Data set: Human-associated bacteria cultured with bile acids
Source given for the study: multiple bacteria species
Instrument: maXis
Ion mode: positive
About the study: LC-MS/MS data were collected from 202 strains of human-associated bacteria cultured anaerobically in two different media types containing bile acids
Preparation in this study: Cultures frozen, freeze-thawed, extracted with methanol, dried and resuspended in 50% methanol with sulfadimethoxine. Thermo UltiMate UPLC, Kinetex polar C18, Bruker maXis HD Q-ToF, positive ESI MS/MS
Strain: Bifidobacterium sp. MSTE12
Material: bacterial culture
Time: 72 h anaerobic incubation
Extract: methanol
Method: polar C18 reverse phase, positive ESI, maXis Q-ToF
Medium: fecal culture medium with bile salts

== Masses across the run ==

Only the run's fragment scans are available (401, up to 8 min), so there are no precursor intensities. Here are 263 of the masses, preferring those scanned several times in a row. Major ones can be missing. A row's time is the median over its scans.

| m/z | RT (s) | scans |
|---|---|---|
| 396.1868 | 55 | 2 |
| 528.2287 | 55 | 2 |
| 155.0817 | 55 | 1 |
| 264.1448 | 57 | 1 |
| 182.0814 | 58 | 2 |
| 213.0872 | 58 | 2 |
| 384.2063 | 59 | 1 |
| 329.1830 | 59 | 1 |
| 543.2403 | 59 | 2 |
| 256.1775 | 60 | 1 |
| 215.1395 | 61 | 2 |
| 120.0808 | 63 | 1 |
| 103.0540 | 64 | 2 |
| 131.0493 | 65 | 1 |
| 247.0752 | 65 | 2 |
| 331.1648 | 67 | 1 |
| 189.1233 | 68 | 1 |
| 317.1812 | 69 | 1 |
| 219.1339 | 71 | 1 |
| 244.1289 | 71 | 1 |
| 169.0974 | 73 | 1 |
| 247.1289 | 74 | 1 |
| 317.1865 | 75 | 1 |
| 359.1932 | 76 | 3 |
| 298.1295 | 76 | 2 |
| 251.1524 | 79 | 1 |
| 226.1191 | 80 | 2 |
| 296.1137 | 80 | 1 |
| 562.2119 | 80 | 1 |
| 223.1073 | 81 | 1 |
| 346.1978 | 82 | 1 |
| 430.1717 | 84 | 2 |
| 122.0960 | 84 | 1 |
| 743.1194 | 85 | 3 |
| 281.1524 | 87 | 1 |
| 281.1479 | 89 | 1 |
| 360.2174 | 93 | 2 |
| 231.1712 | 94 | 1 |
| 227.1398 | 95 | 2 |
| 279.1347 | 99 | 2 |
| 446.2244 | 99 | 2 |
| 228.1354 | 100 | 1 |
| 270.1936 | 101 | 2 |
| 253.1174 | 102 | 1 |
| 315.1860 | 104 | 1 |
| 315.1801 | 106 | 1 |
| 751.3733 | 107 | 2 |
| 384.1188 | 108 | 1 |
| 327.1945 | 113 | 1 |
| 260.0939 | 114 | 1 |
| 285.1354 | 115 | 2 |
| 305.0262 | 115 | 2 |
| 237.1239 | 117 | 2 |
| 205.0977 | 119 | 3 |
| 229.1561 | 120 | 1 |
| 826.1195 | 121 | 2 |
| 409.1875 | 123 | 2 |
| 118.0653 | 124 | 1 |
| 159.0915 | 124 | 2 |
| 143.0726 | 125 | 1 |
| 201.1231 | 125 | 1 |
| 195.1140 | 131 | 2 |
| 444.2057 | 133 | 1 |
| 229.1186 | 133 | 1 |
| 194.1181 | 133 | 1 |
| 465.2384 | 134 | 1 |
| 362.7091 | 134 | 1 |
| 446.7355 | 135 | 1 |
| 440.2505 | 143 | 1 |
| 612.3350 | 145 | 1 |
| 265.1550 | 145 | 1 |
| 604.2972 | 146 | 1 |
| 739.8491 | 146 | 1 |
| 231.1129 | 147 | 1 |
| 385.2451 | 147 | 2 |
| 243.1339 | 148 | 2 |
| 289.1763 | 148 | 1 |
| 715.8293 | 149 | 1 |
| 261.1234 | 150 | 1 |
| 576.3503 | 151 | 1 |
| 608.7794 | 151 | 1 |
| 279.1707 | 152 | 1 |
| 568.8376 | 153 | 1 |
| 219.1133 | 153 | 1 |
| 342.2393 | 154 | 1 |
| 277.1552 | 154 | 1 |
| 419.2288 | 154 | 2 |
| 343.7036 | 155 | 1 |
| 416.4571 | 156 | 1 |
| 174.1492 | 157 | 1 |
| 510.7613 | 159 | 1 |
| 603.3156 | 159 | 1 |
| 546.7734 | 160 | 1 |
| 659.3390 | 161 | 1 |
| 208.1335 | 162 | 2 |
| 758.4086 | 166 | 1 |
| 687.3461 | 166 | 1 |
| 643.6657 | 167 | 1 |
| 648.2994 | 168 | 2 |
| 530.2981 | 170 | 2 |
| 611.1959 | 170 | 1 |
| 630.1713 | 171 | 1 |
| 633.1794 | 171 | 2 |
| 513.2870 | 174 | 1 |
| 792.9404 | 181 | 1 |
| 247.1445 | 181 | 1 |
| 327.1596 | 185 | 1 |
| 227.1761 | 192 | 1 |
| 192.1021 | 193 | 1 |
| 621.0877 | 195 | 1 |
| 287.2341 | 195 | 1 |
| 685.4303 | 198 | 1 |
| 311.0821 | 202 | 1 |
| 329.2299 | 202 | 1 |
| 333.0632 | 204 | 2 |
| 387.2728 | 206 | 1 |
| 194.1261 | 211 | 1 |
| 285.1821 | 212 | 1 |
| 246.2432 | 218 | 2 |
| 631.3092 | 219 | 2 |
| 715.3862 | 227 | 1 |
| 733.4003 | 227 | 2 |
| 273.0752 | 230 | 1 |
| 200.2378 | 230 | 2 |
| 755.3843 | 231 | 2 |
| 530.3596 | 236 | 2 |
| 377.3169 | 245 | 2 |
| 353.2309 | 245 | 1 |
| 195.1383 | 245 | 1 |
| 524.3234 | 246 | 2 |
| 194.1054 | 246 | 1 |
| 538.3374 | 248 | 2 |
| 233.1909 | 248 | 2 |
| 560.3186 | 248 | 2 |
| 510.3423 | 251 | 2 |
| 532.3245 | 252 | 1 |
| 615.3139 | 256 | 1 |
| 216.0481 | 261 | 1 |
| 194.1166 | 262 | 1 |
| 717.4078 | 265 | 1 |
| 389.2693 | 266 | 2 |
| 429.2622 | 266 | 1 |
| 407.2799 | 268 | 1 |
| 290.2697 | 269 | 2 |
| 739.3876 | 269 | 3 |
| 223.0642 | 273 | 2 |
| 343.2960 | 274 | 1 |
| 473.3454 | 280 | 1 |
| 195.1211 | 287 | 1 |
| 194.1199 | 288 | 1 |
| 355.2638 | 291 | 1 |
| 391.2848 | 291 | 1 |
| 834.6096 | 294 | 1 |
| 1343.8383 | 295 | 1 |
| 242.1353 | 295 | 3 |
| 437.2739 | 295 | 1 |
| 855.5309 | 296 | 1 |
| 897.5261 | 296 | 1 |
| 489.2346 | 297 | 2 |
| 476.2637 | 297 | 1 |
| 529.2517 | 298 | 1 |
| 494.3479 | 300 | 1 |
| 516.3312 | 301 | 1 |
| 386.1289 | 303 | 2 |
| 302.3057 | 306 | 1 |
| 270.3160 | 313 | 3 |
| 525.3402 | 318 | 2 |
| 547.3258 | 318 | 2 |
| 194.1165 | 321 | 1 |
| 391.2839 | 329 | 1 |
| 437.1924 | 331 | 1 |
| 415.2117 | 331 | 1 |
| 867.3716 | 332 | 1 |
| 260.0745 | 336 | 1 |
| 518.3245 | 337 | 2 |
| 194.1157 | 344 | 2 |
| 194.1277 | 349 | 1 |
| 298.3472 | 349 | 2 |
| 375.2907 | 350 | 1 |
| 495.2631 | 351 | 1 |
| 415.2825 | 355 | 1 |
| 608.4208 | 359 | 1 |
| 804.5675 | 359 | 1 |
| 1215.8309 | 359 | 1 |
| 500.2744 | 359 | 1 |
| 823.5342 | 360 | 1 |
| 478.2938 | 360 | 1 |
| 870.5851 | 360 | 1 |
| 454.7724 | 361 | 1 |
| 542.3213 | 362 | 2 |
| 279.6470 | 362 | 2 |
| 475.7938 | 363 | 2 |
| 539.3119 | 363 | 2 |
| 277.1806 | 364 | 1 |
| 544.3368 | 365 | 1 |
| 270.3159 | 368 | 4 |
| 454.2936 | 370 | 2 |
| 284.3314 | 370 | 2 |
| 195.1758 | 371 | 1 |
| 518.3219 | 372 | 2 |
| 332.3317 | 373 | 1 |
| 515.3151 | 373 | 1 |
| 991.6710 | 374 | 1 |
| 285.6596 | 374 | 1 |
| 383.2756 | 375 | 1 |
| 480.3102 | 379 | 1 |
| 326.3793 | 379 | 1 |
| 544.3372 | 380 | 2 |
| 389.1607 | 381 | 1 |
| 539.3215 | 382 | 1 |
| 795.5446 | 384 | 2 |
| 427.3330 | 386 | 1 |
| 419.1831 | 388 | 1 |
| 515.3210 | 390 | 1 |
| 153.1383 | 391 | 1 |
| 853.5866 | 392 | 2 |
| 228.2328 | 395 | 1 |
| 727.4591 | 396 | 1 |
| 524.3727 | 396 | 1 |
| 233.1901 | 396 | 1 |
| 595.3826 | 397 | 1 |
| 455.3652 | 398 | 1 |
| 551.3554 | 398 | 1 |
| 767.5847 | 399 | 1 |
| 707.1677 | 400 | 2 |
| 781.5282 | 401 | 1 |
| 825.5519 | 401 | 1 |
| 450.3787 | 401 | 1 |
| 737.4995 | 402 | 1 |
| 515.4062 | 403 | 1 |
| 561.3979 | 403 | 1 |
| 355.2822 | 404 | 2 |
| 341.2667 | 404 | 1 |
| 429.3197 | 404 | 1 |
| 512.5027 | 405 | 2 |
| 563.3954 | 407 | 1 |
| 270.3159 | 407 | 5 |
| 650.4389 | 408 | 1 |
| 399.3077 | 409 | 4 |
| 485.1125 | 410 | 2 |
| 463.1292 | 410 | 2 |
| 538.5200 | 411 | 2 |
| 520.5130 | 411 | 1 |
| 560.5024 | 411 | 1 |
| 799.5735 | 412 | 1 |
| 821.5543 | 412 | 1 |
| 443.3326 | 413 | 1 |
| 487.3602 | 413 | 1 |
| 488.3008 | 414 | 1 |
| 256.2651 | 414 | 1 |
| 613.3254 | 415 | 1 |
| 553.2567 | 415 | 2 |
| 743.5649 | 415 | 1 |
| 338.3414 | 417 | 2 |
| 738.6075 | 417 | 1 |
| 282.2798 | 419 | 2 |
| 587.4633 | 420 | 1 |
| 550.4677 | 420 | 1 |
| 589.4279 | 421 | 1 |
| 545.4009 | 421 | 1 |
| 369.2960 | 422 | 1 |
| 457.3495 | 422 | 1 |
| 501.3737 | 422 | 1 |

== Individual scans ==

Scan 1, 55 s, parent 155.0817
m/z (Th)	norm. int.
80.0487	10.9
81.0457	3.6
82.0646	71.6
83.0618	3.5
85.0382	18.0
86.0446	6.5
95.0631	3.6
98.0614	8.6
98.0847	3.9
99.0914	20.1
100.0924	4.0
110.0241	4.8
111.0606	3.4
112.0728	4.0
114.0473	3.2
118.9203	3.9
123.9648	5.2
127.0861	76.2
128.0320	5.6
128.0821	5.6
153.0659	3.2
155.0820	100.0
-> Likely Cyclo-prolylglycine, O=C1NCC(=O)N2CCCC12 or a close isomer (C7H10N2O2, [M+H]+). Estimated probability 0.77. Class: Carboxylic acids and derivatives.
Peak formulas, by exact mass:
- 155.0820 = precursor
- 127.0861 = C6H11N2O+ loss of CO
- 110.0241 = C5H4NO2+ loss of C2H7N
- 99.0914 = C5H11N2+ loss of C2O2
- 82.0646 = C5H8N+ loss of C2H3NO2
- 81.0457 = C4H5N2+ loss of C3H6O2
- 80.0487 = C5H6N+ loss of C2H5NO2

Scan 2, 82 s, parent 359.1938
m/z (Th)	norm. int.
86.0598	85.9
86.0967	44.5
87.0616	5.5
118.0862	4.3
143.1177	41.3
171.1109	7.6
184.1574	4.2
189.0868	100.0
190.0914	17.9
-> Likely formula C15H26N4O6 ([M+H]+, ion C15H27N4O6+). Estimated probability 0.95. Class: Carboxylic acids and derivatives.
Candidates for C15H26N4O6 [M+H]+, with the chance of each:
- CC(C)CC(NC(=O)CN)C(=O)N1CC(O)CC1C(=O)NCC(=O)O (in silico): 0.10
- CCC(C)C(NC(=O)CN)C(=O)N1CC(O)CC1C(=O)NCC(=O)O (in silico): 0.04
- none of these: 0.86
Peak formulas, by exact mass:
- 189.0868 = C7H13N2O4+
- 143.1177 = C7H15N2O+
- 118.0862 = C5H12NO2+
- 86.0967 = C5H12N+
- 86.0598 = C4H8NO+

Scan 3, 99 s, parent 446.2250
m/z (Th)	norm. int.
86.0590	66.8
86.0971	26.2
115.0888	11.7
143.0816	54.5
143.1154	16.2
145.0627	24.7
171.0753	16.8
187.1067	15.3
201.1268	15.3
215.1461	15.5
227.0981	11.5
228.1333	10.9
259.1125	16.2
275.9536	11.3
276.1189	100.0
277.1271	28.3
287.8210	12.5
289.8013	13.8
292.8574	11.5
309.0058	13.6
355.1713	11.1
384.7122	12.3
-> Likely formula C18H31N5O8 ([M+H]+, ion C18H32N5O8+). This scan alone may not settle the call. Estimated probability 0.91.
Candidates for C18H31N5O8 [M+H]+, with the chance of each:
- CC(C)CC(NC(=O)CN)C(=O)N1CC(O)CC1C(=O)NCC(=O)NC(CO)C(=O)O (in silico): 0.07
- CCC(C)C(NC(=O)CN)C(=O)N1CC(O)CC1C(=O)NCC(=O)NC(CO)C(=O)O (in silico): 0.03
- none of these: 0.90
Peak formulas, by exact mass:
- 277.1271 = C12H21O7+
- 276.1189 = C10H18N3O6+
- 259.1125 = C7H19N2O8+
- 228.1333 = C10H18N3O3+
- 227.0981 = C5H15N4O6+
- 201.1268 = C14H17O+
- 171.0753 = C5H9N5O2+•
- 145.0627 = C8H7N3+•
- 143.0816 = C6H11N2O2+
- 86.0971 = C5H12N+

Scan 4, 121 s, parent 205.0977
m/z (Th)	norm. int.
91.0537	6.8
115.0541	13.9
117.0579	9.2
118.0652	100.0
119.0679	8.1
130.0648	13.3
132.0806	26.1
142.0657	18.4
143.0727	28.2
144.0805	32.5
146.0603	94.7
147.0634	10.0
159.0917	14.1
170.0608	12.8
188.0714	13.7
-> Level 2: Tryptophan | C11H12N2O2 | [M+H]+ | NC(Cc1c[nH]c2ccccc12)C(=O)O.
Peak formulas, by exact mass:
- 188.0714 = C11H10NO2+ loss of NH3
- 170.0608 = C11H8NO+ loss of H2O + NH3
- 159.0917 = C10H11N2+ tryptophan immonium
- 146.0603 = C9H8NO+ loss of C2H5NO
- 144.0805 = C10H10N+ loss of CH3NO2
- 143.0727 = C10H9N+•
- 142.0657 = C10H8N+ loss of CH5NO2
- 132.0806 = C9H10N+ loss of C2H3NO2
- 130.0648 = C9H8N+ indolylmethyl (quinolinium)
- 118.0652 = C8H8N+ loss of C3H5NO2
- 115.0541 = C9H7+ loss of C2H6N2O2
- 91.0537 = C7H7+

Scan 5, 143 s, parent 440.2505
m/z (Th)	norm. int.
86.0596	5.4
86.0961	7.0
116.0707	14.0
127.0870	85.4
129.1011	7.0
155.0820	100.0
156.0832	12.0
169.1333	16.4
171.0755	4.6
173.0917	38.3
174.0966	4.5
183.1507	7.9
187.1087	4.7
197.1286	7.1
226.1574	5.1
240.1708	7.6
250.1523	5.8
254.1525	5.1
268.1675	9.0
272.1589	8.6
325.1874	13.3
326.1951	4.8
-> Tentatively CC(C)CC(NC(=O)C1CCCN1C(=O)CN)C(=O)NCC(=O)N1CCCC1C(=O)O or a related isomer (C20H33N5O6, [M+H]+). Estimated probability 0.51. Class: Polypeptides.
Candidates for C20H33N5O6 [M+H]+, with the chance of each:
- CC(C)CC(NC(=O)C1CCCN1C(=O)CN)C(=O)NCC(=O)N1CCCC1C(=O)O: 0.39
- CCC(C)C(NC(=O)C1CCCN1C(=O)CN)C(=O)NCC(=O)N1CCCC1C(=O)O: 0.15
- none of these: 0.46
Peak formulas, by exact mass:
- 326.1951 = C17H28NO5+
- 325.1874 = C15H25N4O4+
- 272.1589 = C12H22N3O4+
- 254.1525 = C17H20NO+
- 240.1708 = C12H22N3O2+
- 197.1286 = C10H17N2O2+
- 187.1087 = C8H15N2O3+
- 173.0917 = C7H13N2O3+
- 169.1333 = C9H17N2O+
- 155.0820 = C7H11N2O2+
- 127.0870 = C6H11N2O+
- 116.0707 = C5H10NO2+
- 86.0961 = C5H12N+
- 86.0596 = C4H8NO+

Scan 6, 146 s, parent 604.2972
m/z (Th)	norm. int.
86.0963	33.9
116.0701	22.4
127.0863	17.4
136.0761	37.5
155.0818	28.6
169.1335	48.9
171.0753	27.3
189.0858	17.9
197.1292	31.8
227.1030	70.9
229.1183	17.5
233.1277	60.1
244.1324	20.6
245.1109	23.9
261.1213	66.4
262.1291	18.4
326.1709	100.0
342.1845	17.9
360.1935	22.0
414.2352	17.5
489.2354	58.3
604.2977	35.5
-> Tentatively beta-casochemotide-1, CC(C)C(NC(=O)C1CCCN1C(=O)C(N)Cc1ccc(O)cc1)C(=O)NC(CCC(=O)O)C(=O)N1CCCC1C(=O)O or a related isomer (C29H41N5O9, [M+H]+). Estimated probability 0.62. Class: Polypeptides.
Peak formulas, by exact mass:
- 604.2977 = precursor
- 489.2354 = C24H33N4O7+
- 414.2352 = C18H32N5O6+
- 342.1845 = C21H26O4+•
- 326.1709 = C15H24N3O5+
- 245.1109 = C8H15N5O4+•
- 244.1324 = C15H18NO2+
- 233.1277 = C13H17N2O2+
- 229.1183 = C10H17N2O4+
- 227.1030 = C10H15N2O4+
- 197.1292 = C10H17N2O2+
- 171.0753 = C5H9N5O2+•
- 169.1335 = C9H17N2O+
- 155.0818 = C7H11N2O2+
- 136.0761 = C8H10NO+
- 127.0863 = C6H11N2O+
- 116.0701 = C5H10NO2+
- 86.0963 = C5H12N+

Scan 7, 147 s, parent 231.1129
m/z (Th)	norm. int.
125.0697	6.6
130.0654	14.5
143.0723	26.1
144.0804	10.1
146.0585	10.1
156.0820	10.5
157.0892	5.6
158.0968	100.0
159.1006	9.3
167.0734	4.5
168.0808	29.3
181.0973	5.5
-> [M+H]+ of C13H14N2O2. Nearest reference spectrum Tetrahydroharman-3-carboxylic acid, CC1NC(C(=O)O)Cc2c1[nH]c1ccccc21; the fit is partial, so an isomer is as likely.
Peak formulas, by exact mass:
- 168.0808 = C12H10N+ loss of CH5NO2
- 158.0968 = C11H12N+ loss of C2H3NO2
- 144.0804 = C10H10N+ loss of C3H5NO2
- 143.0723 = C10H9N+•
- 130.0654 = C9H8N+

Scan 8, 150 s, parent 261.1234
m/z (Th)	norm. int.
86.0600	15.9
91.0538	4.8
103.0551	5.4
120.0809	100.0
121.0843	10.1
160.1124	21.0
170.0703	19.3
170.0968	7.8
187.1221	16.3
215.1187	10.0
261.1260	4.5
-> Tentative: cyclo(-L-Phe-D-6-Hyp) (C14H16N2O3, [M+H]+), c1ccccc1CC1NC(=O)C2(O)CCCN2C1=O, or a close isomer. The spectrum does not separate it from cyclo(Phe-4-Hyp) (O=C1NC(Cc2ccccc2)C(=O)N2CC(O)CC12).
Peak formulas, by exact mass:
- 261.1260 = precursor
- 215.1187 = C13H15N2O+ loss of CH2O2
- 187.1221 = C12H15N2+ loss of C2H2O3
- 170.0968 = C12H12N+ loss of C2H5NO3
- 160.1124 = C11H14N+
- 120.0809 = C8H10N+
- 103.0551 = C8H7+
- 91.0538 = C7H7+
- 86.0600 = C4H8NO+

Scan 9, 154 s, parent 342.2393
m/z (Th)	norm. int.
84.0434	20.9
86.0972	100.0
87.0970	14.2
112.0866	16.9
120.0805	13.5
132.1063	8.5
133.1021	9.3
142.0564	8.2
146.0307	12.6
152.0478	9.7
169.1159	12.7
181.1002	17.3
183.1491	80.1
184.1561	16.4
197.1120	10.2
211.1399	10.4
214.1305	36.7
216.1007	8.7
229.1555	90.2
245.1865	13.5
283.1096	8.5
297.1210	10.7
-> Tentatively diprotin A, CCC(C)C(N)C(=O)N1CCCC1C(=O)NC(C(=O)O)C(C)CC or a related isomer (C17H31N3O4, [M+H]+). Estimated probability 0.56. Class: Carboxylic acids and derivatives.
Candidates for C17H31N3O4 [M+H]+, with the chance of each:
- diprotin A, CCC(C)C(N)C(=O)N1CCCC1C(=O)NC(C(=O)O)C(C)CC: 0.14
- Leu-Pro-Ile, CCC(C)C(NC(=O)C1CCCN1C(=O)C(N)CC(C)C)C(=O)O: 0.10
- Leu-Pro-Leu, CC(C)CC(N)C(=O)N1CCCC1C(=O)NC(CC(C)C)C(=O)O: 0.04
- none of these: 0.72
Peak formulas, by exact mass:
- 245.1865 = C12H25N2O3+ loss of C5H7NO
- 229.1555 = C11H21N2O3+
- 183.1491 = C10H19N2O+
- 181.1002 = C14H13+
- 133.1021 = C10H13+
- 120.0805 = C8H10N+
- 112.0866 = C5H10N3+
- 86.0972 = C5H12N+
- 84.0434 = C4H6NO+

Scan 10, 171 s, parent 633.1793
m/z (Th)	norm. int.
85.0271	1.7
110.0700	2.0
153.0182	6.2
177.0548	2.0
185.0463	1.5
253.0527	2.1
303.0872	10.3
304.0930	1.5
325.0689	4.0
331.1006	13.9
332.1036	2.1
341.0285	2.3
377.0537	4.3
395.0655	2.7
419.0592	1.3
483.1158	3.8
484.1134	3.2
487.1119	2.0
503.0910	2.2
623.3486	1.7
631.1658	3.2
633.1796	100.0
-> Likely Hesperidin, COc1ccc(C2CC(=O)c3c(O)cc(OC4OC(COC5OC(C)C(O)C(O)C5O)C(O)C(O)C4O)cc3O2)cc1O or a close isomer (C28H34O15, [M+Na]+). Estimated probability 0.86. Class: Flavonoids.
Candidates for C28H34O15 [M+Na]+, with the chance of each:
- Hesperidin, COc1ccc(C2CC(=O)c3c(O)cc(OC4OC(COC5OC(C)C(O)C(O)C5O)C(O)C(O)C4O)cc3O2)cc1O: 0.29
- Neohesperidin, COc1ccc(C2CC(=O)c3c(O)cc(OC4OC(CO)C(O)C(O)C4OC4OC(C)C(O)C(O)C4O)cc3O2)cc1O: 0.10
- COc1cc(C2CC(=O)c3c(O)cc(OC4OC(CO)C(O)C(O)C4OC4OC(C)C(O)C(O)C4O)cc3O2)ccc1O: 0.04
- none of these: 0.57
Peak formulas, by exact mass:
- 633.1796 = precursor
- 483.1158 = C21H23O13+
- 303.0872 = C16H15O6+
- 253.0527 = C6H14NaO9+
- 177.0548 = C10H9O3+
- 153.0182 = C7H5O4+

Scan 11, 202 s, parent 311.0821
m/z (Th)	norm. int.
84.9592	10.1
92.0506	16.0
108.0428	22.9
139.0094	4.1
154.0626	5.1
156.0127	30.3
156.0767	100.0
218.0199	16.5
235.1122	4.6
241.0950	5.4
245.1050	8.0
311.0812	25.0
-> [M+H]+ of C12H14N4O4S; best candidate, uncertain: Sulfadimethoxine, COc1cc(NS(=O)(=O)c2ccc(N)cc2)nc(OC)n1. Estimated probability 0.54. Class: Benzene and substituted derivatives. This scan alone may not settle the call.
Candidates for C12H14N4O4S [M+H]+, with the chance of each:
- Sulfadimethoxine, COc1cc(NS(=O)(=O)c2ccc(N)cc2)nc(OC)n1: 0.54
- sulphamoprine, COc1cc(OC)nc(NS(=O)(=O)c2ccc(N)cc2)n1: 0.13
- Sulfadoxine, COc1ncnc(NS(=O)(=O)c2ccc(N)cc2)c1OC: 0.11
- none of these: 0.22
Peak formulas, by exact mass:
- 311.0812 = precursor
- 156.0767 = C6H10N3O2+
- 108.0428 = C4H4N4+•

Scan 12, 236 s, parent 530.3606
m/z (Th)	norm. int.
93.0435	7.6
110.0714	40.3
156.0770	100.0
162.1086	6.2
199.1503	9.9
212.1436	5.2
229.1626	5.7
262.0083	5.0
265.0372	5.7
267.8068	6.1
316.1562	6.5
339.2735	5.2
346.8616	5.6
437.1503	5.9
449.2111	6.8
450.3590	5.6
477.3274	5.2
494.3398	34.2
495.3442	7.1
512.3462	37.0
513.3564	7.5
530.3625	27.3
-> Tentative: His-DCA (C30H47N3O5, [M+H]+), CC(CCC(=O)NC(Cc1c[nH]cn1)C(=O)O)C1CCC2C3CCC4CC(O)CCC4(C)C3CC(O)C12C, or a close isomer. Ambiguous: His-HDCA (CC(CCC(=O)NC(Cc1c[nH]cn1)C(=O)O)C1CCC2C3CC(O)C4CC(O)CCC4(C)C3CCC12C) fits too.
Peak formulas, by exact mass:
- 530.3625 = precursor
- 512.3462 = C30H46N3O4+ loss of H2O
- 494.3398 = C30H44N3O3+ loss of 2 H2O
- 156.0770 = C6H10N3O2+
- 110.0714 = C5H8N3+

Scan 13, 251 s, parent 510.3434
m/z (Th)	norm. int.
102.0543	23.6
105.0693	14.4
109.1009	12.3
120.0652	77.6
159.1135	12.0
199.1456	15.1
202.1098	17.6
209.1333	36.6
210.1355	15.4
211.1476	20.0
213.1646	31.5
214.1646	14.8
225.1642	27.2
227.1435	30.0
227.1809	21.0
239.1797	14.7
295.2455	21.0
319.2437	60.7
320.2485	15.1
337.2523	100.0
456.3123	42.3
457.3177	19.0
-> [M+H]+ of C28H47NO7. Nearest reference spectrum Thr-CA, CC(O)C(NC(=O)CCC(C)C1CCC2C3C(O)CC4CC(O)CCC4(C)C3CC(O)C12C)C(=O)O; the fit is partial, so an isomer is as likely.
Peak formulas, by exact mass:
- 456.3123 = C28H42NO4+ loss of 3 H2O
- 239.1797 = C18H23+
- 227.1435 = C16H19O+
- 225.1642 = C17H21+
- 213.1646 = C16H21+
- 211.1476 = C16H19+
- 209.1333 = C16H17+
- 120.0652 = C4H10NO3+
- 105.0693 = C8H9+
- 102.0543 = C4H8NO2+

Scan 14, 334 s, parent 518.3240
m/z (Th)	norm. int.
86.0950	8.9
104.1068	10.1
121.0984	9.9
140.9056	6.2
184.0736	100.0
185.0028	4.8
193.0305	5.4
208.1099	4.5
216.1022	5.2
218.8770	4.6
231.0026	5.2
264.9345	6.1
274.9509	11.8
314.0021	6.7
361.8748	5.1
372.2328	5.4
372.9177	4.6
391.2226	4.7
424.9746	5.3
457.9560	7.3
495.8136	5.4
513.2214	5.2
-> lysophosphatidylcholine; LPC 18:3; C26H48NO7P; [M+H]+.
Peak formulas, by exact mass:
- 391.2226 = C19H36O6P+
- 216.1022 = C13H14NO2+
- 208.1099 = C8H19NO3P+
- 184.0736 = C5H15NO4P+
- 104.1068 = C5H14NO+

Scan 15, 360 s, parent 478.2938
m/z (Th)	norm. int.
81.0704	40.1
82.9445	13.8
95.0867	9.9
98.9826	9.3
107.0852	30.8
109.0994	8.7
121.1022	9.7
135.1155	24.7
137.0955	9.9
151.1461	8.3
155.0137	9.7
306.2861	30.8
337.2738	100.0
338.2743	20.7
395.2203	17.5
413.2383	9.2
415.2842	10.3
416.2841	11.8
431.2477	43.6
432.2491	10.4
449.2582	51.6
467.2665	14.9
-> lysophosphatidylethanolamine; LPE 18:2; C23H44NO7P; [M+H]+.
Peak formulas, by exact mass:
- 395.2203 = C18H36O7P+ loss of C5H9N
- 337.2738 = C21H37O3+
- 137.0955 = C9H13O+
- 107.0852 = C8H11+
- 81.0704 = C6H9+

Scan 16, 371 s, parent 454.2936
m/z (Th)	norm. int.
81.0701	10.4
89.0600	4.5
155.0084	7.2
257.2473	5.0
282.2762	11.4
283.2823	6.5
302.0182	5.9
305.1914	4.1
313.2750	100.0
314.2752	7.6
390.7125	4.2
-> lysophosphatidylethanolamine; LPE 16:0; C21H44NO7P; [M+H]+. The spectrum gives chain length, not branching or attachment site.
Peak formulas, by exact mass:
- 313.2750 = C19H37O3+
- 257.2473 = C16H33O2+
- 89.0600 = C4H9O2+
- 81.0701 = C6H9+

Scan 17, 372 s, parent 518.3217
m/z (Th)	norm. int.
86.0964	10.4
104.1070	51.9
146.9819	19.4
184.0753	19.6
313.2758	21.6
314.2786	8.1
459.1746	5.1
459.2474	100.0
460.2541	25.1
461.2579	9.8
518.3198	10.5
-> [M+Na]+ of C24H50NO7P. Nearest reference: LPC 16:0; the fit is partial.
Peak formulas, by exact mass:
- 518.3198 = precursor
- 459.2474 = C21H41NaO7P+ loss of C3H9N
- 184.0753 = C12H10NO+
- 146.9819 = C2H5NaO4P+
- 104.1070 = C5H14NO+
- 86.0964 = C5H12N+

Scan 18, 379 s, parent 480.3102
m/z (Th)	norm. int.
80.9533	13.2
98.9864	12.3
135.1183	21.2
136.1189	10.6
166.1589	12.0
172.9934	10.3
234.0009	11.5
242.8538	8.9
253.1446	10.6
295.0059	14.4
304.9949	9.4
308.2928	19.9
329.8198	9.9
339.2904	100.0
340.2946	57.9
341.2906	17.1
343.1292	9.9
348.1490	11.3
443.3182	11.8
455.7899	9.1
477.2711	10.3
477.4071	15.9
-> Level 3: LPE 18:1 | C23H46NO7P | [M+H]+.
Peak formulas, by exact mass:
- 339.2904 = C21H39O3+
- 253.1446 = C14H21O4+
- 166.1589 = C11H20N+

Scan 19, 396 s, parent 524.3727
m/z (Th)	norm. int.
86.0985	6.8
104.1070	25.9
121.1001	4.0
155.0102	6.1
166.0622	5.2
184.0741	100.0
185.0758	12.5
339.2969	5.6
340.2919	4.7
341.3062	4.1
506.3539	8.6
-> [M+H]+ of LPC 18:0, C26H54NO7P (rule-based lipid annotation).
Peak formulas, by exact mass:
- 341.3062 = C21H41O3+
- 184.0741 = C5H15NO4P+
- 166.0622 = C5H13NO3P+
- 155.0102 = C3H8O5P+
- 104.1070 = C5H14NO+

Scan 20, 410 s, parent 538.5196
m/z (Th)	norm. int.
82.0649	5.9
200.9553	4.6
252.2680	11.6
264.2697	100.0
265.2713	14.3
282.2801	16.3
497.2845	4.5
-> Fragments are those of a ceramide. Mass fits Cer 18:1;O2/16:0, C34H67NO3, as [M+H]+.
Peak formulas, by exact mass:
- 282.2801 = C18H36NO+
- 264.2697 = C18H34N+
- 252.2680 = C17H34N+
- 82.0649 = C5H8N+

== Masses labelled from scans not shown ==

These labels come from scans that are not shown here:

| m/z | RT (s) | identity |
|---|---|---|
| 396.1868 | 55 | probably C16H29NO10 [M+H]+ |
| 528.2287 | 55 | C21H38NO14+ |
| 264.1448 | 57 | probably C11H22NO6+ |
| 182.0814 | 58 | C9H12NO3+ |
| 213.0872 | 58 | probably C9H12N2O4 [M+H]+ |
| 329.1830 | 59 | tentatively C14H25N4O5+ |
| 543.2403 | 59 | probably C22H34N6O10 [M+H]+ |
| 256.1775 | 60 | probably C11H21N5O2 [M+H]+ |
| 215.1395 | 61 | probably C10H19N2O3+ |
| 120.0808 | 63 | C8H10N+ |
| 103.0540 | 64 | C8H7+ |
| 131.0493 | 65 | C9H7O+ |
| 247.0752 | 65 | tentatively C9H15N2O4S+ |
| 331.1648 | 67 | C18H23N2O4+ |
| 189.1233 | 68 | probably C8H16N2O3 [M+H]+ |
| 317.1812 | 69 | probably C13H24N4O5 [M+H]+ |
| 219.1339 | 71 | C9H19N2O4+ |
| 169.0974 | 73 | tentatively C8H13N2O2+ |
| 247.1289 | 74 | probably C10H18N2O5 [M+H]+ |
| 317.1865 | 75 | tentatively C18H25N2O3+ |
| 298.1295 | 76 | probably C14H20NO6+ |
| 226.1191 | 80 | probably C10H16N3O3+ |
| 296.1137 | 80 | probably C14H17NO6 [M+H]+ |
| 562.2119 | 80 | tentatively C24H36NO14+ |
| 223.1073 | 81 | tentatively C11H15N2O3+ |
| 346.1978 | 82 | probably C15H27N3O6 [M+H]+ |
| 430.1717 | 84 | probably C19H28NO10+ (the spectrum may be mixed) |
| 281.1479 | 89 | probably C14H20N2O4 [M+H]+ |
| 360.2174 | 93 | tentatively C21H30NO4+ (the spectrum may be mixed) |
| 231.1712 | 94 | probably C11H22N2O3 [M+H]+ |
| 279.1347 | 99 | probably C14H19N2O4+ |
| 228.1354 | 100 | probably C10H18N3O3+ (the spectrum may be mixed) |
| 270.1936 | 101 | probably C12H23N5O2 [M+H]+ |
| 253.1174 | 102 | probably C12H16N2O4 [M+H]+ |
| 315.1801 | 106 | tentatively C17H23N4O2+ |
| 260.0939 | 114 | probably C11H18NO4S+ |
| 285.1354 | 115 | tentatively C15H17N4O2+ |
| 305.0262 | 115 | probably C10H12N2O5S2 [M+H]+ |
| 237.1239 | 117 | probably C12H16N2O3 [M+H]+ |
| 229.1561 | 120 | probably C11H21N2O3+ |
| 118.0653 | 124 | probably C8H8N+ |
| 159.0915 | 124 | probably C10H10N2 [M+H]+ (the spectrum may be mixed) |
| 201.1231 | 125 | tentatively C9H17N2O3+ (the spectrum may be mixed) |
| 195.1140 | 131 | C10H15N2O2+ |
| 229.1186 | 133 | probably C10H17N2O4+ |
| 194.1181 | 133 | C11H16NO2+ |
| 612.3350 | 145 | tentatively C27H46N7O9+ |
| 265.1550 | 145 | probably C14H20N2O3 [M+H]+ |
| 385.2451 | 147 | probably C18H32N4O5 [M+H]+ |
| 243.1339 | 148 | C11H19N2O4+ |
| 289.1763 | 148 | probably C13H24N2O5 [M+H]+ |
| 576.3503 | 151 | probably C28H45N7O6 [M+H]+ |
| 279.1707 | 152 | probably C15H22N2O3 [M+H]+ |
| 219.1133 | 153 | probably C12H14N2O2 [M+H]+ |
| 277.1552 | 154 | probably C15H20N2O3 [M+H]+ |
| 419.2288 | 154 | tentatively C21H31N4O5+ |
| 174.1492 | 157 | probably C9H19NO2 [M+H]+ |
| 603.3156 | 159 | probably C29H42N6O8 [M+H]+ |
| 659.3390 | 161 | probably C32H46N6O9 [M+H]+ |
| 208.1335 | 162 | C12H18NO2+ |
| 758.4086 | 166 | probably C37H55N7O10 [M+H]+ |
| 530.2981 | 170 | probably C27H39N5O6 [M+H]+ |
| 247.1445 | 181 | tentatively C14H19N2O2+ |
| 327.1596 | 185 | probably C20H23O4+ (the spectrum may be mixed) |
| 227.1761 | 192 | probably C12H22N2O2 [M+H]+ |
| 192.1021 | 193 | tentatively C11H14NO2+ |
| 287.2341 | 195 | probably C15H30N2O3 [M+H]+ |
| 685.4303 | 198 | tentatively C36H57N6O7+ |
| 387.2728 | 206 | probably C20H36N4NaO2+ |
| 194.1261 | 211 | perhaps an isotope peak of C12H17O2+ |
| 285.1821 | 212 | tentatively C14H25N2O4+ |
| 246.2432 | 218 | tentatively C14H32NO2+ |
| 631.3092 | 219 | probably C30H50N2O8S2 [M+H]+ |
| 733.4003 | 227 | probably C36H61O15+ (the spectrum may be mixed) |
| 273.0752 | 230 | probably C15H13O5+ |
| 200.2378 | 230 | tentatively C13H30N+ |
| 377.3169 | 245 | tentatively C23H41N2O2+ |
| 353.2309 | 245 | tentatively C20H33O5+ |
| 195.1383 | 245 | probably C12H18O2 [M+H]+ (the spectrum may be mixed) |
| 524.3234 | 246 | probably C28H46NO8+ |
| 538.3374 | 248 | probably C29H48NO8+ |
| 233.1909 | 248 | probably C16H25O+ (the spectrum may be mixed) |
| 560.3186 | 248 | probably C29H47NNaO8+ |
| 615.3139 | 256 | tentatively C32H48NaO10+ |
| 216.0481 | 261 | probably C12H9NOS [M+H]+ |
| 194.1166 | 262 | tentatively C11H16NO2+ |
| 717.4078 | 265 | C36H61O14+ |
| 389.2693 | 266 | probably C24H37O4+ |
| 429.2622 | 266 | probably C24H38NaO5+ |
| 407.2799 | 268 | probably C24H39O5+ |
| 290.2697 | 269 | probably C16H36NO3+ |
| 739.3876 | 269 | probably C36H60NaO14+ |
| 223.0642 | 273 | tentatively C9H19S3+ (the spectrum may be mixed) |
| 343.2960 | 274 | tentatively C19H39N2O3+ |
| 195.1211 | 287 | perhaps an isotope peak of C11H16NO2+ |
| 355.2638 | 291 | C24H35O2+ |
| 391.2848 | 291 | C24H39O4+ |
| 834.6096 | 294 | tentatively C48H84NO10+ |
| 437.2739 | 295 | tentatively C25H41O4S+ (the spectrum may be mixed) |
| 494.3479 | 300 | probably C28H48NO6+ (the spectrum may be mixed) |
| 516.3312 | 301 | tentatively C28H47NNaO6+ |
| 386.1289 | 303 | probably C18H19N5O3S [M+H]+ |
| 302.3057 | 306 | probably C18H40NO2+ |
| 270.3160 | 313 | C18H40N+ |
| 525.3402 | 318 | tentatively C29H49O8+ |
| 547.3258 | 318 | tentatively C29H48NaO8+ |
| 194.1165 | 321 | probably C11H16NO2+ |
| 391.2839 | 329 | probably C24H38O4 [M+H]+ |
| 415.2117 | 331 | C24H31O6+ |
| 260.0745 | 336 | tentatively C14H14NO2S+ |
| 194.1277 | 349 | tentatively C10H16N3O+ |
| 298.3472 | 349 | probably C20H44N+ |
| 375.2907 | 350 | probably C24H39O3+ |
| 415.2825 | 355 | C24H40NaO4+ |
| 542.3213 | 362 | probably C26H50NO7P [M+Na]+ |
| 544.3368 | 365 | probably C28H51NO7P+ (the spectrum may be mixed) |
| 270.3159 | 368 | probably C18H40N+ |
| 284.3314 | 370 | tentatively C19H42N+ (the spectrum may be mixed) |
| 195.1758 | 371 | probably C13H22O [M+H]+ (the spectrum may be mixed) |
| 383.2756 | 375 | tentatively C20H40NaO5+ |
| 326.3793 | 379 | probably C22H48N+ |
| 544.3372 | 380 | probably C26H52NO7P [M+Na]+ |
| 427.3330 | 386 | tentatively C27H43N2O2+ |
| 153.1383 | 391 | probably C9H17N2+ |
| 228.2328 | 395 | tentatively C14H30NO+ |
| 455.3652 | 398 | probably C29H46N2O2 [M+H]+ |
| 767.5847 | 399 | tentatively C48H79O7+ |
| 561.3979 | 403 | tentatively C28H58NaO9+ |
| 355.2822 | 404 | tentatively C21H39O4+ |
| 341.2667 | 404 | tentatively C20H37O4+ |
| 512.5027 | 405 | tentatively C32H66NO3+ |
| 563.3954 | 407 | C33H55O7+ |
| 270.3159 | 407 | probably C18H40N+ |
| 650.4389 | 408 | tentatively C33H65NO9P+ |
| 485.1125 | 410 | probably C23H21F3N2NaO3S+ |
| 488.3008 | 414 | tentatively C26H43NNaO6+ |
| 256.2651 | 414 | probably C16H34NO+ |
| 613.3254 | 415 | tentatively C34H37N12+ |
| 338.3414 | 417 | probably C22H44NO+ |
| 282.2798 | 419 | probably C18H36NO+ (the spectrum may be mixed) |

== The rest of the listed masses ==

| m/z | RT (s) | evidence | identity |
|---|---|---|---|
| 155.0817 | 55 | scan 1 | likely Cyclo-prolylglycine or an isomer, C7H10N2O2 [M+H]+ |
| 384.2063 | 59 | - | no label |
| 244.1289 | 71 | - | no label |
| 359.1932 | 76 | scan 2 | probably C15H26N4O6 [M+H]+ |
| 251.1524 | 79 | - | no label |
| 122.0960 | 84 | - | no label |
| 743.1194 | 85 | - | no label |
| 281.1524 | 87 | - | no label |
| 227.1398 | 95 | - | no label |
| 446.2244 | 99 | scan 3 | probably C18H31N5O8 [M+H]+ |
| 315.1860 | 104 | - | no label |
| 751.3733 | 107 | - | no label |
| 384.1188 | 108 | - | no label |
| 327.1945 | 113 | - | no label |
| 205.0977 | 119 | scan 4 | putatively Tryptophan, C11H12N2O2 [M+H]+ |
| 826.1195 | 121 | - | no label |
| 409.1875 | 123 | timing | probably [2M+H]+ of the molecule that gives 205.0977 (putatively Tryptophan) |
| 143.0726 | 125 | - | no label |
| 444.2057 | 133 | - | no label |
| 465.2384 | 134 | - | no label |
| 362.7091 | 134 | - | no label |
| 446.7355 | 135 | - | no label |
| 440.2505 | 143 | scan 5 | tentatively CC(C)CC(NC(=O)C1CCCN1C(=O)CN)C(=O)NCC(=O)N1CCCC1C(=O)O or an isomer, C20H33N5O6 [M+H]+ |
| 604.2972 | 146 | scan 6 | tentatively beta-casochemotide-1 or an isomer, C29H41N5O9 [M+H]+ |
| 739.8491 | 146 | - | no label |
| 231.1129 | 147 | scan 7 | tentatively Tetrahydroharman-3-carboxylic acid or an isomer, C13H14N2O2 [M+H]+ |
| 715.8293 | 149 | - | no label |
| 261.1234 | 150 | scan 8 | tentatively cyclo(-L-Phe-D-6-Hyp) or an isomer, C14H16N2O3 [M+H]+ |
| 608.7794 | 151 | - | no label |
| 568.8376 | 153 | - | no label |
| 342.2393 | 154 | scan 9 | tentatively diprotin A or an isomer, C17H31N3O4 [M+H]+ |
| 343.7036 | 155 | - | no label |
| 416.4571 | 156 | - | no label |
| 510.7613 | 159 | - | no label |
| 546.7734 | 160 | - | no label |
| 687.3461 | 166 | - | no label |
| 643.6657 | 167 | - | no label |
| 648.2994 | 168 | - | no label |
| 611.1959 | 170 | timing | probably [M+H]+ of the molecule that gives 633.1794 (likely Hesperidin or an isomer) |
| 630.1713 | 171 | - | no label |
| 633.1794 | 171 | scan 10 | likely Hesperidin or an isomer, C28H34O15 [M+Na]+ |
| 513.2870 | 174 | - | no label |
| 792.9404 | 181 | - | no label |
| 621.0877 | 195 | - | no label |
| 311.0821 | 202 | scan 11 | tentatively Sulfadimethoxine, C12H14N4O4S [M+H]+, often an added standard |
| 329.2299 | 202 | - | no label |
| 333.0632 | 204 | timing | probably [M+Na]+ of the molecule that gives 311.0821 (tentatively Sulfadimethoxine), often an added standard |
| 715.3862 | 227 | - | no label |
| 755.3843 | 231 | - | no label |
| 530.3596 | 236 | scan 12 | tentatively His-DCA or an isomer, C30H47N3O5 [M+H]+ |
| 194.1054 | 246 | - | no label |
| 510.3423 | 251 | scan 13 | tentatively Thr-CA or an isomer, C28H47NO7 [M+H]+ |
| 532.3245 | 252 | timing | probably [M+Na]+ of the molecule that gives 510.3423 (tentatively Thr-CA or an isomer) |
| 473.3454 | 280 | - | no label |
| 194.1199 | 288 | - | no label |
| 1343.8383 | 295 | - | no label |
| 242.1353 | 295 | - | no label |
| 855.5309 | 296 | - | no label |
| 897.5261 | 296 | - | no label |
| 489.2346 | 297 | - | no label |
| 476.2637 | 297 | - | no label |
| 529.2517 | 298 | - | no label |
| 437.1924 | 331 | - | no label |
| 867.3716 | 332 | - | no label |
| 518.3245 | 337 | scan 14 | LPC 18:3, C26H48NO7P [M+H]+ |
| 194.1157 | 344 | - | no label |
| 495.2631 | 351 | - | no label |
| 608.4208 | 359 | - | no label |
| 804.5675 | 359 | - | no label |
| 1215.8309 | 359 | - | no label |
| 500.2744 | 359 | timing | probably [M+Na]+ of the molecule that gives 478.2938 (LPE 18:2) |
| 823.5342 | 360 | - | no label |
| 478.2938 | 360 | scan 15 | LPE 18:2, C23H44NO7P [M+H]+ |
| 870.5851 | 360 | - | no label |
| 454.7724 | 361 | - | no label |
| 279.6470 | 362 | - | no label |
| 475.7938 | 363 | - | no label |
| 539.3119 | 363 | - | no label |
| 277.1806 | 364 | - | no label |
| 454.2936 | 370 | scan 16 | LPE 16:0, C21H44NO7P [M+H]+ |
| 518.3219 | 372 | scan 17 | tentatively LPC 16:0 or an isomer, C24H50NO7P [M+Na]+ |
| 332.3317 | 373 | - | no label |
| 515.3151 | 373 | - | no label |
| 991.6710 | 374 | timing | probably [2M+H]+ of the molecule that gives 518.3219 (tentatively LPC 16:0 or an isomer) |
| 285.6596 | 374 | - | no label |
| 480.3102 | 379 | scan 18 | LPE 18:1, C23H46NO7P [M+H]+ |
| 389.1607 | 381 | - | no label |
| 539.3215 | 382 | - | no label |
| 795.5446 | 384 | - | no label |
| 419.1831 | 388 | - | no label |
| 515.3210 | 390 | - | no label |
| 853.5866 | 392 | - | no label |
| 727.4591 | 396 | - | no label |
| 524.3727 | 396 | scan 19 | LPC 18:0, C26H54NO7P [M+H]+ |
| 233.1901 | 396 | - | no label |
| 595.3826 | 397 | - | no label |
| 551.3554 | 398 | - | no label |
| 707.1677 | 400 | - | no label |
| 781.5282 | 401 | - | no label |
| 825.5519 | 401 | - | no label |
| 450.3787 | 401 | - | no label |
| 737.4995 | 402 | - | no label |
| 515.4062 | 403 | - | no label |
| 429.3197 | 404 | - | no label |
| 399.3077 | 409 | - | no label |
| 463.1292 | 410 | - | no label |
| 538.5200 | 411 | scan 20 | Cer 18:1;O2/16:0, C34H67NO3 [M+H]+ |
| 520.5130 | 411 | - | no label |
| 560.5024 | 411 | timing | probably [M+Na]+ of the molecule that gives 538.5200 (Cer 18:1;O2/16:0) |
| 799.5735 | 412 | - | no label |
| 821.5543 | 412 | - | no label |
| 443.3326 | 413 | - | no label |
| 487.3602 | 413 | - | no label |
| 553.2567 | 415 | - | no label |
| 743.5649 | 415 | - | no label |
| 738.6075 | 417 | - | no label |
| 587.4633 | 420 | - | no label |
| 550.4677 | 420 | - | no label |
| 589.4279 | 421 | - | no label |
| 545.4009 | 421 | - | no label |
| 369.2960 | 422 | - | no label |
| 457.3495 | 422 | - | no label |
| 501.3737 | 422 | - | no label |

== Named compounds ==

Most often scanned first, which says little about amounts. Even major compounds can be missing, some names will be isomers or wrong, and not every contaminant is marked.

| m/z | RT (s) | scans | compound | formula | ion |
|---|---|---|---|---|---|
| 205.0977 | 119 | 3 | putatively Tryptophan | C11H12N2O2 | [M+H]+ |
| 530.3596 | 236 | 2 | tentatively His-DCA or an isomer | C30H47N3O5 | [M+H]+ |
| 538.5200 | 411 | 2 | Cer 18:1;O2/16:0 | C34H67NO3 | [M+H]+ |
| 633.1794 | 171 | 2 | likely Hesperidin or an isomer | C28H34O15 | [M+Na]+ |
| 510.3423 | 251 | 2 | tentatively Thr-CA or an isomer | C28H47NO7 | [M+H]+ |
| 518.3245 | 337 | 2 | LPC 18:3 | C26H48NO7P | [M+H]+ |
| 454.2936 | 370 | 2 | LPE 16:0 | C21H44NO7P | [M+H]+ |
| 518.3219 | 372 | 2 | tentatively LPC 16:0 or an isomer | C24H50NO7P | [M+Na]+ |
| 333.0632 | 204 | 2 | tentatively Sulfadimethoxine, often an added standard | C12H14N4O4S | probably [M+Na]+ |
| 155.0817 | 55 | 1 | likely Cyclo-prolylglycine or an isomer | C7H10N2O2 | [M+H]+ |
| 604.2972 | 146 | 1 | tentatively beta-casochemotide-1 or an isomer | C29H41N5O9 | [M+H]+ |
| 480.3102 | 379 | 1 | LPE 18:1 | C23H46NO7P | [M+H]+ |
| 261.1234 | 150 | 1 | tentatively cyclo(-L-Phe-D-6-Hyp) or an isomer | C14H16N2O3 | [M+H]+ |
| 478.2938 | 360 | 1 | LPE 18:2 | C23H44NO7P | [M+H]+ |
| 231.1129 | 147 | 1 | tentatively Tetrahydroharman-3-carboxylic acid or an isomer | C13H14N2O2 | [M+H]+ |
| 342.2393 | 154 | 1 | tentatively diprotin A or an isomer | C17H31N3O4 | [M+H]+ |
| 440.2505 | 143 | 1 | tentatively CC(C)CC(NC(=O)C1CCCN1C(=O)CN)C(=O)NCC(=O)N1CCCC1C(=O)O or an isomer | C20H33N5O6 | [M+H]+ |
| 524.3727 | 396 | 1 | LPC 18:0 | C26H54NO7P | [M+H]+ |